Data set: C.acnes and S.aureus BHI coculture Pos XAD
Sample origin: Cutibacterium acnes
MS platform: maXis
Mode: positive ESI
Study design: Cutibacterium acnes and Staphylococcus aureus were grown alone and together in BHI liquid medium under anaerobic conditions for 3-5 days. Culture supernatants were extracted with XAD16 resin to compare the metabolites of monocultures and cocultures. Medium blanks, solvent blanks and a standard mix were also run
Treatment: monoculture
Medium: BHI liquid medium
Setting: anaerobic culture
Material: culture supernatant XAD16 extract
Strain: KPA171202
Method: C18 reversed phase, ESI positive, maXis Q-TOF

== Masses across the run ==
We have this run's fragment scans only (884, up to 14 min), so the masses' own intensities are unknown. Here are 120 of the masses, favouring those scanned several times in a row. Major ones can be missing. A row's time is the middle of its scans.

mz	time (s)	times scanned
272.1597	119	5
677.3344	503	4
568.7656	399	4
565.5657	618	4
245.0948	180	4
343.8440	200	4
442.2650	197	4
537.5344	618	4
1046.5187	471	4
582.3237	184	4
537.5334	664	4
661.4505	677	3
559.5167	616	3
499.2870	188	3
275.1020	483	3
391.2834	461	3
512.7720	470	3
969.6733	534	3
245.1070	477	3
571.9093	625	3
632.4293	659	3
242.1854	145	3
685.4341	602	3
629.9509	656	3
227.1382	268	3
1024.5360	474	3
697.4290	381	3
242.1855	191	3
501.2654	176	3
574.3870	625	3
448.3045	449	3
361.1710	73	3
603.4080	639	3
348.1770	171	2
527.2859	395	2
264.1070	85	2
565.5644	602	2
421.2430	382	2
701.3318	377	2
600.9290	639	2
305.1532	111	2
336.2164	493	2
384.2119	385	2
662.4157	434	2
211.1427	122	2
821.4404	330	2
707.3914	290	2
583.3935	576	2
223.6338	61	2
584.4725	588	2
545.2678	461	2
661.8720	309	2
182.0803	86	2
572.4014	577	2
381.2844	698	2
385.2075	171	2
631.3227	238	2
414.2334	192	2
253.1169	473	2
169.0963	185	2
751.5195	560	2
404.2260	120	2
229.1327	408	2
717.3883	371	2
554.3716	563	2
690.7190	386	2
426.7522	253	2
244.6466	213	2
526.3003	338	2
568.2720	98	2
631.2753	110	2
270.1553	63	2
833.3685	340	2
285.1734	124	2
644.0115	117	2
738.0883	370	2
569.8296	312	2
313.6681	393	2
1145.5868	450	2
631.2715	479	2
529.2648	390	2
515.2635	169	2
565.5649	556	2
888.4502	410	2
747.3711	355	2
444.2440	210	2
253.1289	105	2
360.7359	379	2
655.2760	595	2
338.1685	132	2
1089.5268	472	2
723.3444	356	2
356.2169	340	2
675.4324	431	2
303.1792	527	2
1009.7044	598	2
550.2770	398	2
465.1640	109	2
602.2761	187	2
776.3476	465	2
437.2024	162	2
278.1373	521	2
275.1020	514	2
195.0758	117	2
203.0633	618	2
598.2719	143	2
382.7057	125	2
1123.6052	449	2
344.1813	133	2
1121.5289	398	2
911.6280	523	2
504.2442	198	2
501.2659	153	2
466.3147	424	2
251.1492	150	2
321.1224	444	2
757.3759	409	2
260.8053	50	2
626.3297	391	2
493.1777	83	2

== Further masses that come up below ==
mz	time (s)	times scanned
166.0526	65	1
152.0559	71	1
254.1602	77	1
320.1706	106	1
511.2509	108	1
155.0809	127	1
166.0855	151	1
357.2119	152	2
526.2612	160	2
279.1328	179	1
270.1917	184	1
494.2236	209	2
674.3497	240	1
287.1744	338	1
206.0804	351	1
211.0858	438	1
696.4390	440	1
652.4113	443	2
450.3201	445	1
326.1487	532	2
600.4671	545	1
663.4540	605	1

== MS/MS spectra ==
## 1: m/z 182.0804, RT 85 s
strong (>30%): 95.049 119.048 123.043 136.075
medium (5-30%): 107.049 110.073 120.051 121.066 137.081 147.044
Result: Level 3: C9H11NO3 | [M+H]+ | Tyrosine or isomer | NC(Cc1ccc(O)cc1)C(=O)O Ambiguous: o-Tyrosine (NC(Cc1ccccc1O)C(=O)O) fits too.
Fragment ions: 95.049 C6H7O+ (loss of C3H5NO2) | 107.049 C7H7O+ (loss of C2H5NO2) | 119.048 C8H7O+ (loss of CH5NO2) | 123.043 C7H7O2+ (loss of C2H5NO) | 136.075 C8H10NO+ (loss of CH2O2) | 147.044 C9H7O2+ (loss of H2O + NH3)

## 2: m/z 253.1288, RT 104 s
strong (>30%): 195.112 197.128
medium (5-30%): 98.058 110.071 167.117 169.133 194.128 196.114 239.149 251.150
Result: Tentatively Pro-His, O=C(O)C(Cc1cnc[nH]1)NC(=O)C1CCCN1 or a related isomer (C11H16N4O3, [M+H]+). (p = 0.51).
Structure candidates for C11H16N4O3 [M+H]+, most likely first: 39% Pro-His, O=C(O)C(Cc1cnc[nH]1)NC(=O)C1CCCN1 | 6% Histidylproline, NC(Cc1c[nH]cn1)C(=O)N1CCCC1C(=O)O | 55% something else
Fragment ions: 110.071 C5H8N3+ | 167.117 C9H15N2O+ (loss of C2H2N2O2) | 169.133 C9H17N2O+ (loss of C2N2O2) | 194.128 C10H16N3O+ (loss of CHNO2) | 195.112 C10H15N2O2+ (loss of CH2N2O) | 197.128 C10H17N2O2+ (loss of CN2O)

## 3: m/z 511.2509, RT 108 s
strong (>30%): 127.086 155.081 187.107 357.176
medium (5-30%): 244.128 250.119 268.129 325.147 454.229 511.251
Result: Tentatively CC(NC(=O)C1CCCN1C(=O)CNC(=O)C1CC(O)CN1C(=O)C1CCCN1C(=O)CN)C(=O)O or a related isomer (C22H34N6O8, [M+H]+). (p = 0.57). Likely class: Polypeptides.
Fragment ions: 127.086 C6H11N2O+ | 155.081 C7H11N2O2+ | 187.107 C8H15N2O3+ | 244.128 C10H18N3O4+ | 250.119 C12H16N3O3+ | 268.129 C12H18N3O4+ | 357.176 C15H25N4O6+ | 454.229 C20H32N5O7+ (loss of C2H3NO) | 511.251 C22H35N6O8+ precursor

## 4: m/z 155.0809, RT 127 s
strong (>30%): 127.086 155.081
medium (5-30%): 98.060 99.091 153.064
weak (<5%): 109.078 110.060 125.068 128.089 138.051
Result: Tentatively Cyclo-prolylglycine, O=C1NCC(=O)N2CCCC12 or a related isomer (C7H10N2O2, [M+H]+). A better scan would help confirm this. (p = 0.63).
Fragment ions: 98.060 C5H8NO+ (loss of C2H3NO) | 99.091 C5H11N2+ (loss of C2O2) | 127.086 C6H11N2O+ (loss of CO) | 155.081 C7H11N2O2+ precursor

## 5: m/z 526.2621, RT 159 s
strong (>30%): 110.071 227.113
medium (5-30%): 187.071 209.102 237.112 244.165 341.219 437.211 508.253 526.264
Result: Tentatively CC(C)CC(NC(=O)CNC(=O)C(N)CCC(=O)O)C(=O)NC(Cc1cnc[nH]1)C(=O)NC(C)C(=O)O or a related isomer (C22H35N7O8, [M+H]+). (p = 0.52).
Structure candidates for C22H35N7O8 [M+H]+, most likely first: 24% CC(C)CC(NC(=O)CNC(=O)C(N)CCC(=O)O)C(=O)NC(Cc1cnc[nH]1)C(=O)NC(C)C(=O)O | 3% CCC(C)C(NC(=O)CNC(=O)C(N)CCC(=O)O)C(=O)NC(Cc1cnc[nH]1)C(=O)NC(C)C(=O)O (in silico) | 73% something else
Fragment ions: 110.071 C5H8N3+ | 227.113 C9H15N4O3+ | 237.112 C14H13N4+ | 244.165 C11H22N3O3+

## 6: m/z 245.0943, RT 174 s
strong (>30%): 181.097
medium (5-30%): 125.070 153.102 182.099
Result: Tentatively Cyclo(L-Pro-OMet), C[S+]([O-])CCC1NC(=O)C2CCCN2C1=O or a related isomer (C10H16N2O3S, [M+H]+). (p = 0.63). Likely class: Carboxylic acids and derivatives.
Fragment ions: 125.070 C6H9N2O+ | 153.102 C8H13N2O+ (loss of C2H4O2S) | 181.097 C9H13N2O2+ (loss of CH4OS)

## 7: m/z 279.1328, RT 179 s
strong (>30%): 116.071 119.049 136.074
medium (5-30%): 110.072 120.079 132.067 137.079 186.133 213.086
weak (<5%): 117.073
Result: [M+H]+ of C14H18N2O4; probably tyrosyl-proline, NC(Cc1ccc(O)cc1)C(=O)N1CCCC1C(=O)O or a near isomer. A better scan would help confirm this. (p = 0.76).
Structure candidates for C14H18N2O4 [M+H]+, most likely first: 47% tyrosyl-proline, NC(Cc1ccc(O)cc1)C(=O)N1CCCC1C(=O)O | 3% prolyltyrosine, O=C(O)C(Cc1ccc(O)cc1)NC(=O)C1CCCN1 | 50% something else
Fragment ions: 116.071 C5H10NO2+ | 119.049 C8H7O+ | 132.067 C8H8N2+• | 136.074 C8H10NO+ | 213.086 C9H13N2O4+ (loss of C5H6)

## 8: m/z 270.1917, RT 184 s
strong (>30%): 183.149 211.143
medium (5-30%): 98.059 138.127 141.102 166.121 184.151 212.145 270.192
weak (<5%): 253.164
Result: Tentatively cyclo(L-Leu-Arg), CC(C)CC1NC(=O)C(CCCNC(=N)N)NC1=O or a related isomer (C12H23N5O2, [M+H]+). (p = 0.51).
Structure candidates for C12H23N5O2 [M+H]+, most likely first: 36% cyclo(L-Leu-Arg), CC(C)CC1NC(=O)C(CCCNC(=N)N)NC1=O | 8% CCC(C)C1NC(=O)C(CCCNC(=N)N)NC1=O (in silico) | 56% something else
Fragment ions: 98.059 C5H8NO+ | 138.127 C9H16N+ | 141.102 C7H13N2O+ | 166.121 C8H14N4+• | 183.149 C10H19N2O+ (loss of C2H5N3O) | 211.143 C11H19N2O2+ (loss of CH5N3) | 270.192 C12H24N5O2+ precursor

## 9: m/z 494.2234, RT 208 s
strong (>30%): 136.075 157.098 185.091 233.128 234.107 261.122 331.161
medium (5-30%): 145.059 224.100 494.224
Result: Tentatively CC(NC(=O)CNC(=O)C(CO)NC(=O)C1CCCN1C(=O)C(N)Cc1ccc(O)cc1)C(=O)O or a related isomer (C22H31N5O8, [M+H]+). (p = 0.69).
Fragment ions: 136.075 C8H10NO+ | 185.091 C8H13N2O3+ | 233.128 C13H17N2O2+ | 234.107 C8H16N3O5+ | 261.122 C14H17N2O3+ | 331.161 C13H23N4O6+ | 494.224 C22H32N5O8+ precursor

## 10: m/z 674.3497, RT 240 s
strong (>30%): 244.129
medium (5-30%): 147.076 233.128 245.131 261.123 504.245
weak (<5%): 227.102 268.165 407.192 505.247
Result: Tentatively CC(N)C(=O)NC(C(=O)N1CCCC1C(=O)NC(Cc1ccc(O)cc1)C(=O)N1CCCC1C(=O)NC(CCC(N)=O)C(=O)O)C(C)C or a related isomer (C32H47N7O9, [M+H]+). (p = 0.51).
Fragment ions: 147.076 C5H11N2O3+ | 233.128 C13H17N2O2+ | 244.129 C10H18N3O4+ | 261.123 C14H17N2O3+ | 268.165 C13H22N3O3+ | 407.192 C19H27N4O6+ | 504.245 C24H34N5O7+

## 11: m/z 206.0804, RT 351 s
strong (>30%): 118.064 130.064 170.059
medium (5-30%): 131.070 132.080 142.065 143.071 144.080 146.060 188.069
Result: Putatively Indolelactic acid (C11H11NO3, [M+H]+): O=C(O)C(O)Cc1c[nH]c2ccccc12 No standard was run, so an isomer is possible.
Fragment ions: 118.064 C8H8N+ (*c1c[nH]c2ccccc12) | 130.064 C9H8N+ indolylmethyl (quinolinium) | 132.080 C9H10N+ (*Cc1c[nH]c2ccccc12) | 142.065 C10H8N+ (loss of CH2O2 + H2O) | 144.080 C10H10N+ (loss of CH2O3) | 146.060 C9H8NO+ (loss of C2H4O2) | 170.059 C11H8NO+ (loss of 2 H2O) | 188.069 C11H10NO2+ (loss of H2O)

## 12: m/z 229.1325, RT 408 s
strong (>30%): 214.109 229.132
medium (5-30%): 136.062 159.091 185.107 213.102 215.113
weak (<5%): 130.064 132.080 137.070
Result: Likely Aureusimine B, CC(C)c1ncc(Cc2ccccc2)[nH]c1=O (C14H16N2O, [M+H]+). (p = 0.72). Likely class: Diazines.
Structure candidates for C14H16N2O [M+H]+, most likely first: 72% Aureusimine B, CC(C)c1ncc(Cc2ccccc2)[nH]c1=O | 28% something else
Fragment ions: 130.064 C9H8N+ (loss of C5H9NO) | 132.080 C9H10N+ (loss of C5H7NO) | 137.070 C7H9N2O+ (*c1cnc(C(C)C)c(=O)[nH]1) | 159.091 C10H11N2+ (loss of C4H6O) | 185.107 C12H13N2+ (loss of C2H4O) | 213.102 C13H13N2O+ (loss of CH4) | 214.109 C13H14N2O+• | 229.132 C14H17N2O+ precursor

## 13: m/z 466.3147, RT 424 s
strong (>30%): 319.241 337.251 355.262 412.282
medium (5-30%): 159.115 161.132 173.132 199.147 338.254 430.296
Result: Neutral formula C26H43NO6 ([M+H]+); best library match glycohyocholic acid, SMILES C1(O)C(O)C2C3CCC(C(C)CCC(=O)NCC(=O)O)C3(C)CCC2C2(C)CCC(O)CC12.
Fragment ions: 159.115 C12H15+ | 161.132 C12H17+ | 173.132 C13H17+ | 199.147 C15H19+ | 319.241 C24H31+ | 337.251 C24H33O+ | 355.262 C24H35O2+ | 412.282 C26H38NO3+ (loss of 3 H2O)

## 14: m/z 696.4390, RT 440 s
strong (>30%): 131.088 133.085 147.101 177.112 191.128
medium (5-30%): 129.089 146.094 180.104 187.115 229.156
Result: Tentatively HO-PEG15-OH, OCCOCCOCCOCCOCCOCCOCCOCCOCCOCCOCCOCCOCCOCCOCCO or a related isomer (C30H62O16, [M+NH4]+). (p = 0.52).
Structure candidates for C30H62O16 [M+NH4]+, most likely first: 44% HO-PEG15-OH, OCCOCCOCCOCCOCCOCCOCCOCCOCCOCCOCCOCCOCCOCCOCCO | 56% something else
Fragment ions: 133.085 C6H13O3+ | 147.101 C7H15O3+ | 177.112 C8H17O4+ | 191.128 C9H19O4+

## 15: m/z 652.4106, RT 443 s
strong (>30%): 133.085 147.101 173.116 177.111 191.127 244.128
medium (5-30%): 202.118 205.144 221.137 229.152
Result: Tentatively HO-PEG14-OH, OCCOCCOCCOCCOCCOCCOCCOCCOCCOCCOCCOCCOCCOCCO or a related isomer (C28H58O15, [M+NH4]+). (p = 0.64).
Structure candidates for C28H58O15 [M+NH4]+, most likely first: 47% HO-PEG14-OH, OCCOCCOCCOCCOCCOCCOCCOCCOCCOCCOCCOCCOCCOCCO | 53% something else
Fragment ions: 133.085 C6H13O3+ | 147.101 C7H15O3+ | 173.116 C9H17O3+ | 177.111 C8H17O4+ | 191.127 C9H19O4+ | 221.137 C10H21O5+

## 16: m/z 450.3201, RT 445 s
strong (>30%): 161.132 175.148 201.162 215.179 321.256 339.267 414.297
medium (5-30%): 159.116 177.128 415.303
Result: [M+H]+ of C26H43NO5; best candidate, uncertain: Glycoursodeoxycholic acid, CC(CCC(=O)NCC(=O)O)C1CCC2C3C(O)CC4CC(O)CCC4(C)C3CCC12C. (p = 0.65).
Structure candidates for C26H43NO5 [M+H]+, most likely first: 65% Glycoursodeoxycholic acid, CC(CCC(=O)NCC(=O)O)C1CCC2C3C(O)CC4CC(O)CCC4(C)C3CCC12C | 3% glycodeoxycholic acid, CC(CCC(=O)NCC(=O)O)C1CCC2C3CCC4CC(O)CCC4(C)C3CC(O)C12C | 32% something else
Fragment ions: 159.116 C12H15+ | 161.132 C12H17+ | 175.148 C13H19+ | 215.179 C16H23+ | 321.256 C24H33+ | 339.267 C24H35O+

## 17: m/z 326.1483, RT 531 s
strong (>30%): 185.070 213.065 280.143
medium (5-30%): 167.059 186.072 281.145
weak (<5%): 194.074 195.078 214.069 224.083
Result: Tentatively CC(C)CC(NC(=O)c1cc2c(cn1)[nH]c1ccccc12)C(=O)O or a related isomer (C18H19N3O3, [M+H]+). (p = 0.51).
Fragment ions: 185.070 C11H9N2O+ | 213.065 C12H9N2O2+ | 280.143 C17H18N3O+ (loss of CH2O2)

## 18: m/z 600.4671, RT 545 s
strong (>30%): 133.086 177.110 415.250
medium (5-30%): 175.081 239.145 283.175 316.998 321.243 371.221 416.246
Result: Tentatively Polidocanol, CCCCCCCCCCCCOCCOCCOCCOCCOCCOCCOCCOCCOCCO or a related isomer (C30H62O10, [M+NH4]+). (p = 0.58).
Fragment ions: 133.086 C6H13O3+ | 283.175 C12H27O7+ | 321.243 C23H31N+• | 416.246 C17H38NO10+

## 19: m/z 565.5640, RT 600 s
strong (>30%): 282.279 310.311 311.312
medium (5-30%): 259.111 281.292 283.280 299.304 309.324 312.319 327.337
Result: [M+H]+ of C36H72N2O2; probably N-[2-(hexadecanoylamino)ethyl]octadecanamide, CCCCCCCCCCCCCCCCCC(=O)NCCNC(=O)CCCCCCCCCCCCCCC or a near isomer. A better scan would help confirm this. (p = 0.74).
Fragment ions: 282.279 C18H36NO+ | 299.304 C18H39N2O+ | 310.311 C20H40NO+ | 327.337 C20H43N2O+

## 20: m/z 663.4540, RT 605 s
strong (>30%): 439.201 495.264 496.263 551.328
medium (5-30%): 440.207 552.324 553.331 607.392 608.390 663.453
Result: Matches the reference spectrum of Tris(2,4-di-tert-butylphenyl)phosphate. Formula C42H63O4P, ion [M+H]+, structure CC(C)(C)c1ccc(OP(=O)(Oc2ccc(C(C)(C)C)cc2C(C)(C)C)Oc2ccc(C(C)(C)C)cc2C(C)(C)C)c(C(C)(C)C)c1. Isomers are not excluded.
Fragment ions: 439.201 C26H32O4P+ | 495.264 C30H40O4P+ | 551.328 C34H48O4P+ | 607.392 C38H56O4P+ (loss of C4H8) | 663.453 C42H64O4P+ precursor

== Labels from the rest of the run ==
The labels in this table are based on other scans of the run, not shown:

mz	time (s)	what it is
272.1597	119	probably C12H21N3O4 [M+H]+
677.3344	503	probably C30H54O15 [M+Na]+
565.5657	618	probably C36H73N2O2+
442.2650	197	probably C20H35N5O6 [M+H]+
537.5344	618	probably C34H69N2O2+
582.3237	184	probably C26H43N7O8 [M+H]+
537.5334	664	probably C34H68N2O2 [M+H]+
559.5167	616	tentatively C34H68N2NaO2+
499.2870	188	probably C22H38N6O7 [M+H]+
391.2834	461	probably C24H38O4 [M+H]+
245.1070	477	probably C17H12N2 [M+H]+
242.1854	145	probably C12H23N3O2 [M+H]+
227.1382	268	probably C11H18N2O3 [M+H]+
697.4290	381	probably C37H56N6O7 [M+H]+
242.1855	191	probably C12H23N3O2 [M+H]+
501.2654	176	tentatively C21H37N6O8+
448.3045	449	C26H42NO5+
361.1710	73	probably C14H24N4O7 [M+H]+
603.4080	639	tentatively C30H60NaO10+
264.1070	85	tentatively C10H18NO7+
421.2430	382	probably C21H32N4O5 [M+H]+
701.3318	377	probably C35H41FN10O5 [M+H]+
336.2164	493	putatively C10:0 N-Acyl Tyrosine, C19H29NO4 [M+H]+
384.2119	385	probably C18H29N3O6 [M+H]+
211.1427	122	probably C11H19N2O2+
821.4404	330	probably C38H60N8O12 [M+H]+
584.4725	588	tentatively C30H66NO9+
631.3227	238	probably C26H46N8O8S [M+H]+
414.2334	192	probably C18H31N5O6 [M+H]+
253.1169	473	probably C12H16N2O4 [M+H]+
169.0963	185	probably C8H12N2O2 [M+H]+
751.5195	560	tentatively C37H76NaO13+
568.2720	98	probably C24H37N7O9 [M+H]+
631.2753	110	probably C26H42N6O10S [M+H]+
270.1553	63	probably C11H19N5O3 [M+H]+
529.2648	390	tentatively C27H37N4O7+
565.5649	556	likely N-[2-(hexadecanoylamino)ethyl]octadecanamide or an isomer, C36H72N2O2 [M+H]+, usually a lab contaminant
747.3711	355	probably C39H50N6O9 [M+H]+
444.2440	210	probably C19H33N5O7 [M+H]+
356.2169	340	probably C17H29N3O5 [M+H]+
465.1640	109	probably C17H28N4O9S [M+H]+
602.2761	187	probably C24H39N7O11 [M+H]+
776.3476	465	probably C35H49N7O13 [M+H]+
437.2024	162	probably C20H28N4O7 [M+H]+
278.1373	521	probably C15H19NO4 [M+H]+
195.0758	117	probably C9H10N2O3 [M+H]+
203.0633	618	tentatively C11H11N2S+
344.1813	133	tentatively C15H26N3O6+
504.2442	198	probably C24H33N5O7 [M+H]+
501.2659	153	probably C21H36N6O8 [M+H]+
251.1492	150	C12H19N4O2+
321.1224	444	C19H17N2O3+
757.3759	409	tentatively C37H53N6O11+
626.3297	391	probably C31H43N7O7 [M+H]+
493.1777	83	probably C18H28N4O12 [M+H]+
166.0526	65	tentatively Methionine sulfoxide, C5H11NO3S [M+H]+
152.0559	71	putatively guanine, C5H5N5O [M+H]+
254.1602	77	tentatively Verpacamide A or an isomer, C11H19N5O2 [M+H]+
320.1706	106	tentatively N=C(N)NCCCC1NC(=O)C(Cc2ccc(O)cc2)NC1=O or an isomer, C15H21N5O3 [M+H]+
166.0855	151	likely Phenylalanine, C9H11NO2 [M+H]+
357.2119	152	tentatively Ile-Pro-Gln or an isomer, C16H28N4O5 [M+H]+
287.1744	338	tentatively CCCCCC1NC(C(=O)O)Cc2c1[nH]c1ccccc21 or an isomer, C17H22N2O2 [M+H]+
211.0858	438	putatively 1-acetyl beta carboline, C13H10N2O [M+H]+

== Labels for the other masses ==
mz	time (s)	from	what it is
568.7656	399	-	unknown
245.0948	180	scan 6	tentatively Cyclo(L-Pro-OMet) or an isomer, C10H16N2O3S [M+H]+
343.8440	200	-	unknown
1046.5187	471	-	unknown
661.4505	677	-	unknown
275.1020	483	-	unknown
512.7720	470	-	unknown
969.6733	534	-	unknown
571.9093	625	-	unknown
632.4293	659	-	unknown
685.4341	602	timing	probably [M+Na]+ of the molecule that gives 663.4540 (putatively Tris(2,4-di-tert-butylphenyl)phosphate), usually a lab contaminant
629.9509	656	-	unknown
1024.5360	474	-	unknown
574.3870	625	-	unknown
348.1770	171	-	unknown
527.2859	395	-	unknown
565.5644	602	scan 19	likely N-[2-(hexadecanoylamino)ethyl]octadecanamide or an isomer, C36H72N2O2 [M+H]+, usually a lab contaminant
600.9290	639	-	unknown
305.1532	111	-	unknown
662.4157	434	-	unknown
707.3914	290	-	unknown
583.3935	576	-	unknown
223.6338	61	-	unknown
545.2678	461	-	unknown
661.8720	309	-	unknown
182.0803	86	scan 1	tentatively Tyrosine or an isomer, C9H11NO3 [M+H]+
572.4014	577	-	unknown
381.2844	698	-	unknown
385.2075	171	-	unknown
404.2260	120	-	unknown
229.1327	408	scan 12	likely Aureusimine B, C14H16N2O [M+H]+
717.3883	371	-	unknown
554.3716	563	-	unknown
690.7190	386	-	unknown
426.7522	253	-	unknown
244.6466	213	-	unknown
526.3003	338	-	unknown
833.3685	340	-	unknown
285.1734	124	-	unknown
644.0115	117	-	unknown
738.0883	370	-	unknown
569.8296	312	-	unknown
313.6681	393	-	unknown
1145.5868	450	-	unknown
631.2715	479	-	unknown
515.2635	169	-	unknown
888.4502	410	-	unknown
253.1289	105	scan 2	tentatively Pro-His or an isomer, C11H16N4O3 [M+H]+
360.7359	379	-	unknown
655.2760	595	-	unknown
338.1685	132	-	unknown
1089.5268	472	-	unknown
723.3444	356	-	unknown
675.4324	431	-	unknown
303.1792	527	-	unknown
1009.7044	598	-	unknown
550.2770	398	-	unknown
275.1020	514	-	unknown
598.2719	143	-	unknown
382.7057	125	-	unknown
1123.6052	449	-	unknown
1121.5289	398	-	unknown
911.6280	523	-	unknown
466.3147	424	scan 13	putatively glycohyocholic acid, C26H43NO6 [M+H]+
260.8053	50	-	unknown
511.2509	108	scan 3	tentatively CC(NC(=O)C1CCCN1C(=O)CNC(=O)C1CC(O)CN1C(=O)C1CCCN1C(=O)CN)C(=O)O or an isomer, C22H34N6O8 [M+H]+
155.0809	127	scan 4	tentatively Cyclo-prolylglycine or an isomer, C7H10N2O2 [M+H]+
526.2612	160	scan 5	tentatively CC(C)CC(NC(=O)CNC(=O)C(N)CCC(=O)O)C(=O)NC(Cc1cnc[nH]1)C(=O)NC(C)C(=O)O or an isomer, C22H35N7O8 [M+H]+
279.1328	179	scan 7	likely tyrosyl-proline or an isomer, C14H18N2O4 [M+H]+
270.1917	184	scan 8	tentatively cyclo(L-Leu-Arg) or an isomer, C12H23N5O2 [M+H]+
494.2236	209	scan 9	tentatively CC(NC(=O)CNC(=O)C(CO)NC(=O)C1CCCN1C(=O)C(N)Cc1ccc(O)cc1)C(=O)O or an isomer, C22H31N5O8 [M+H]+
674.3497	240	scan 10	tentatively CC(N)C(=O)NC(C(=O)N1CCCC1C(=O)NC(Cc1ccc(O)cc1)C(=O)N1CCCC1C(=O)NC(CCC(N)=O)C(=O)O)C(C)C or an isomer, C32H47N7O9 [M+H]+
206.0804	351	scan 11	putatively Indolelactic acid, C11H11NO3 [M+H]+
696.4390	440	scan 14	tentatively HO-PEG15-OH or an isomer, C30H62O16 [M+NH4]+, usually a lab contaminant
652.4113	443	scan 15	tentatively HO-PEG14-OH or an isomer, C28H58O15 [M+NH4]+, usually a lab contaminant
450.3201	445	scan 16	tentatively Glycoursodeoxycholic acid, C26H43NO5 [M+H]+
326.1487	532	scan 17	tentatively CC(C)CC(NC(=O)c1cc2c(cn1)[nH]c1ccccc12)C(=O)O or an isomer, C18H19N3O3 [M+H]+
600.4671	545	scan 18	tentatively Polidocanol or an isomer, C30H62O10 [M+NH4]+, usually a lab contaminant
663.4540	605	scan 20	putatively Tris(2,4-di-tert-butylphenyl)phosphate, C42H63O4P [M+H]+, usually a lab contaminant

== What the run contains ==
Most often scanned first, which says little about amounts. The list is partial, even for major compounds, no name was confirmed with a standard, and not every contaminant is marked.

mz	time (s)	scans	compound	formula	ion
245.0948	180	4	tentatively Cyclo(L-Pro-OMet) or an isomer	C10H16N2O3S	[M+H]+
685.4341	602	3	putatively Tris(2,4-di-tert-butylphenyl)phosphate, usually a lab contaminant	C42H63O4P	probably [M+Na]+
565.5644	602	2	likely N-[2-(hexadecanoylamino)ethyl]octadecanamide or an isomer, usually a lab contaminant	C36H72N2O2	[M+H]+
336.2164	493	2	putatively C10:0 N-Acyl Tyrosine	C19H29NO4	[M+H]+
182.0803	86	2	tentatively Tyrosine or an isomer	C9H11NO3	[M+H]+
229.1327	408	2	likely Aureusimine B	C14H16N2O	[M+H]+
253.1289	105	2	tentatively Pro-His or an isomer	C11H16N4O3	[M+H]+
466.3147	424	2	putatively glycohyocholic acid	C26H43NO6	[M+H]+
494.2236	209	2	tentatively CC(NC(=O)CNC(=O)C(CO)NC(=O)C1CCCN1C(=O)C(N)Cc1ccc(O)cc1)C(=O)O or an isomer	C22H31N5O8	[M+H]+
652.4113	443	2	tentatively HO-PEG14-OH or an isomer, usually a lab contaminant	C28H58O15	[M+NH4]+
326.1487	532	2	tentatively CC(C)CC(NC(=O)c1cc2c(cn1)[nH]c1ccccc12)C(=O)O or an isomer	C18H19N3O3	[M+H]+
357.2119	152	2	tentatively Ile-Pro-Gln or an isomer	C16H28N4O5	[M+H]+
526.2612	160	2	tentatively CC(C)CC(NC(=O)CNC(=O)C(N)CCC(=O)O)C(=O)NC(Cc1cnc[nH]1)C(=O)NC(C)C(=O)O or an isomer	C22H35N7O8	[M+H]+
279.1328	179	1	likely tyrosyl-proline or an isomer	C14H18N2O4	[M+H]+
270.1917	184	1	tentatively cyclo(L-Leu-Arg) or an isomer	C12H23N5O2	[M+H]+
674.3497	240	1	tentatively CC(N)C(=O)NC(C(=O)N1CCCC1C(=O)NC(Cc1ccc(O)cc1)C(=O)N1CCCC1C(=O)NC(CCC(N)=O)C(=O)O)C(C)C or an isomer	C32H47N7O9	[M+H]+
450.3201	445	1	tentatively Glycoursodeoxycholic acid	C26H43NO5	[M+H]+
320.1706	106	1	tentatively N=C(N)NCCCC1NC(=O)C(Cc2ccc(O)cc2)NC1=O or an isomer	C15H21N5O3	[M+H]+
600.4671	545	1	tentatively Polidocanol or an isomer, usually a lab contaminant	C30H62O10	[M+NH4]+
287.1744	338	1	tentatively CCCCCC1NC(C(=O)O)Cc2c1[nH]c1ccccc21 or an isomer	C17H22N2O2	[M+H]+
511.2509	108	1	tentatively CC(NC(=O)C1CCCN1C(=O)CNC(=O)C1CC(O)CN1C(=O)C1CCCN1C(=O)CN)C(=O)O or an isomer	C22H34N6O8	[M+H]+
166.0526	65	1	tentatively Methionine sulfoxide	C5H11NO3S	[M+H]+
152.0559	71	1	putatively guanine	C5H5N5O	[M+H]+
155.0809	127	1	tentatively Cyclo-prolylglycine or an isomer	C7H10N2O2	[M+H]+
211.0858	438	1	putatively 1-acetyl beta carboline	C13H10N2O	[M+H]+
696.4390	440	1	tentatively HO-PEG15-OH or an isomer, usually a lab contaminant	C30H62O16	[M+NH4]+
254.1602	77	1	tentatively Verpacamide A or an isomer	C11H19N5O2	[M+H]+
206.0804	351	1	putatively Indolelactic acid	C11H11NO3	[M+H]+
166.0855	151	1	likely Phenylalanine	C9H11NO2	[M+H]+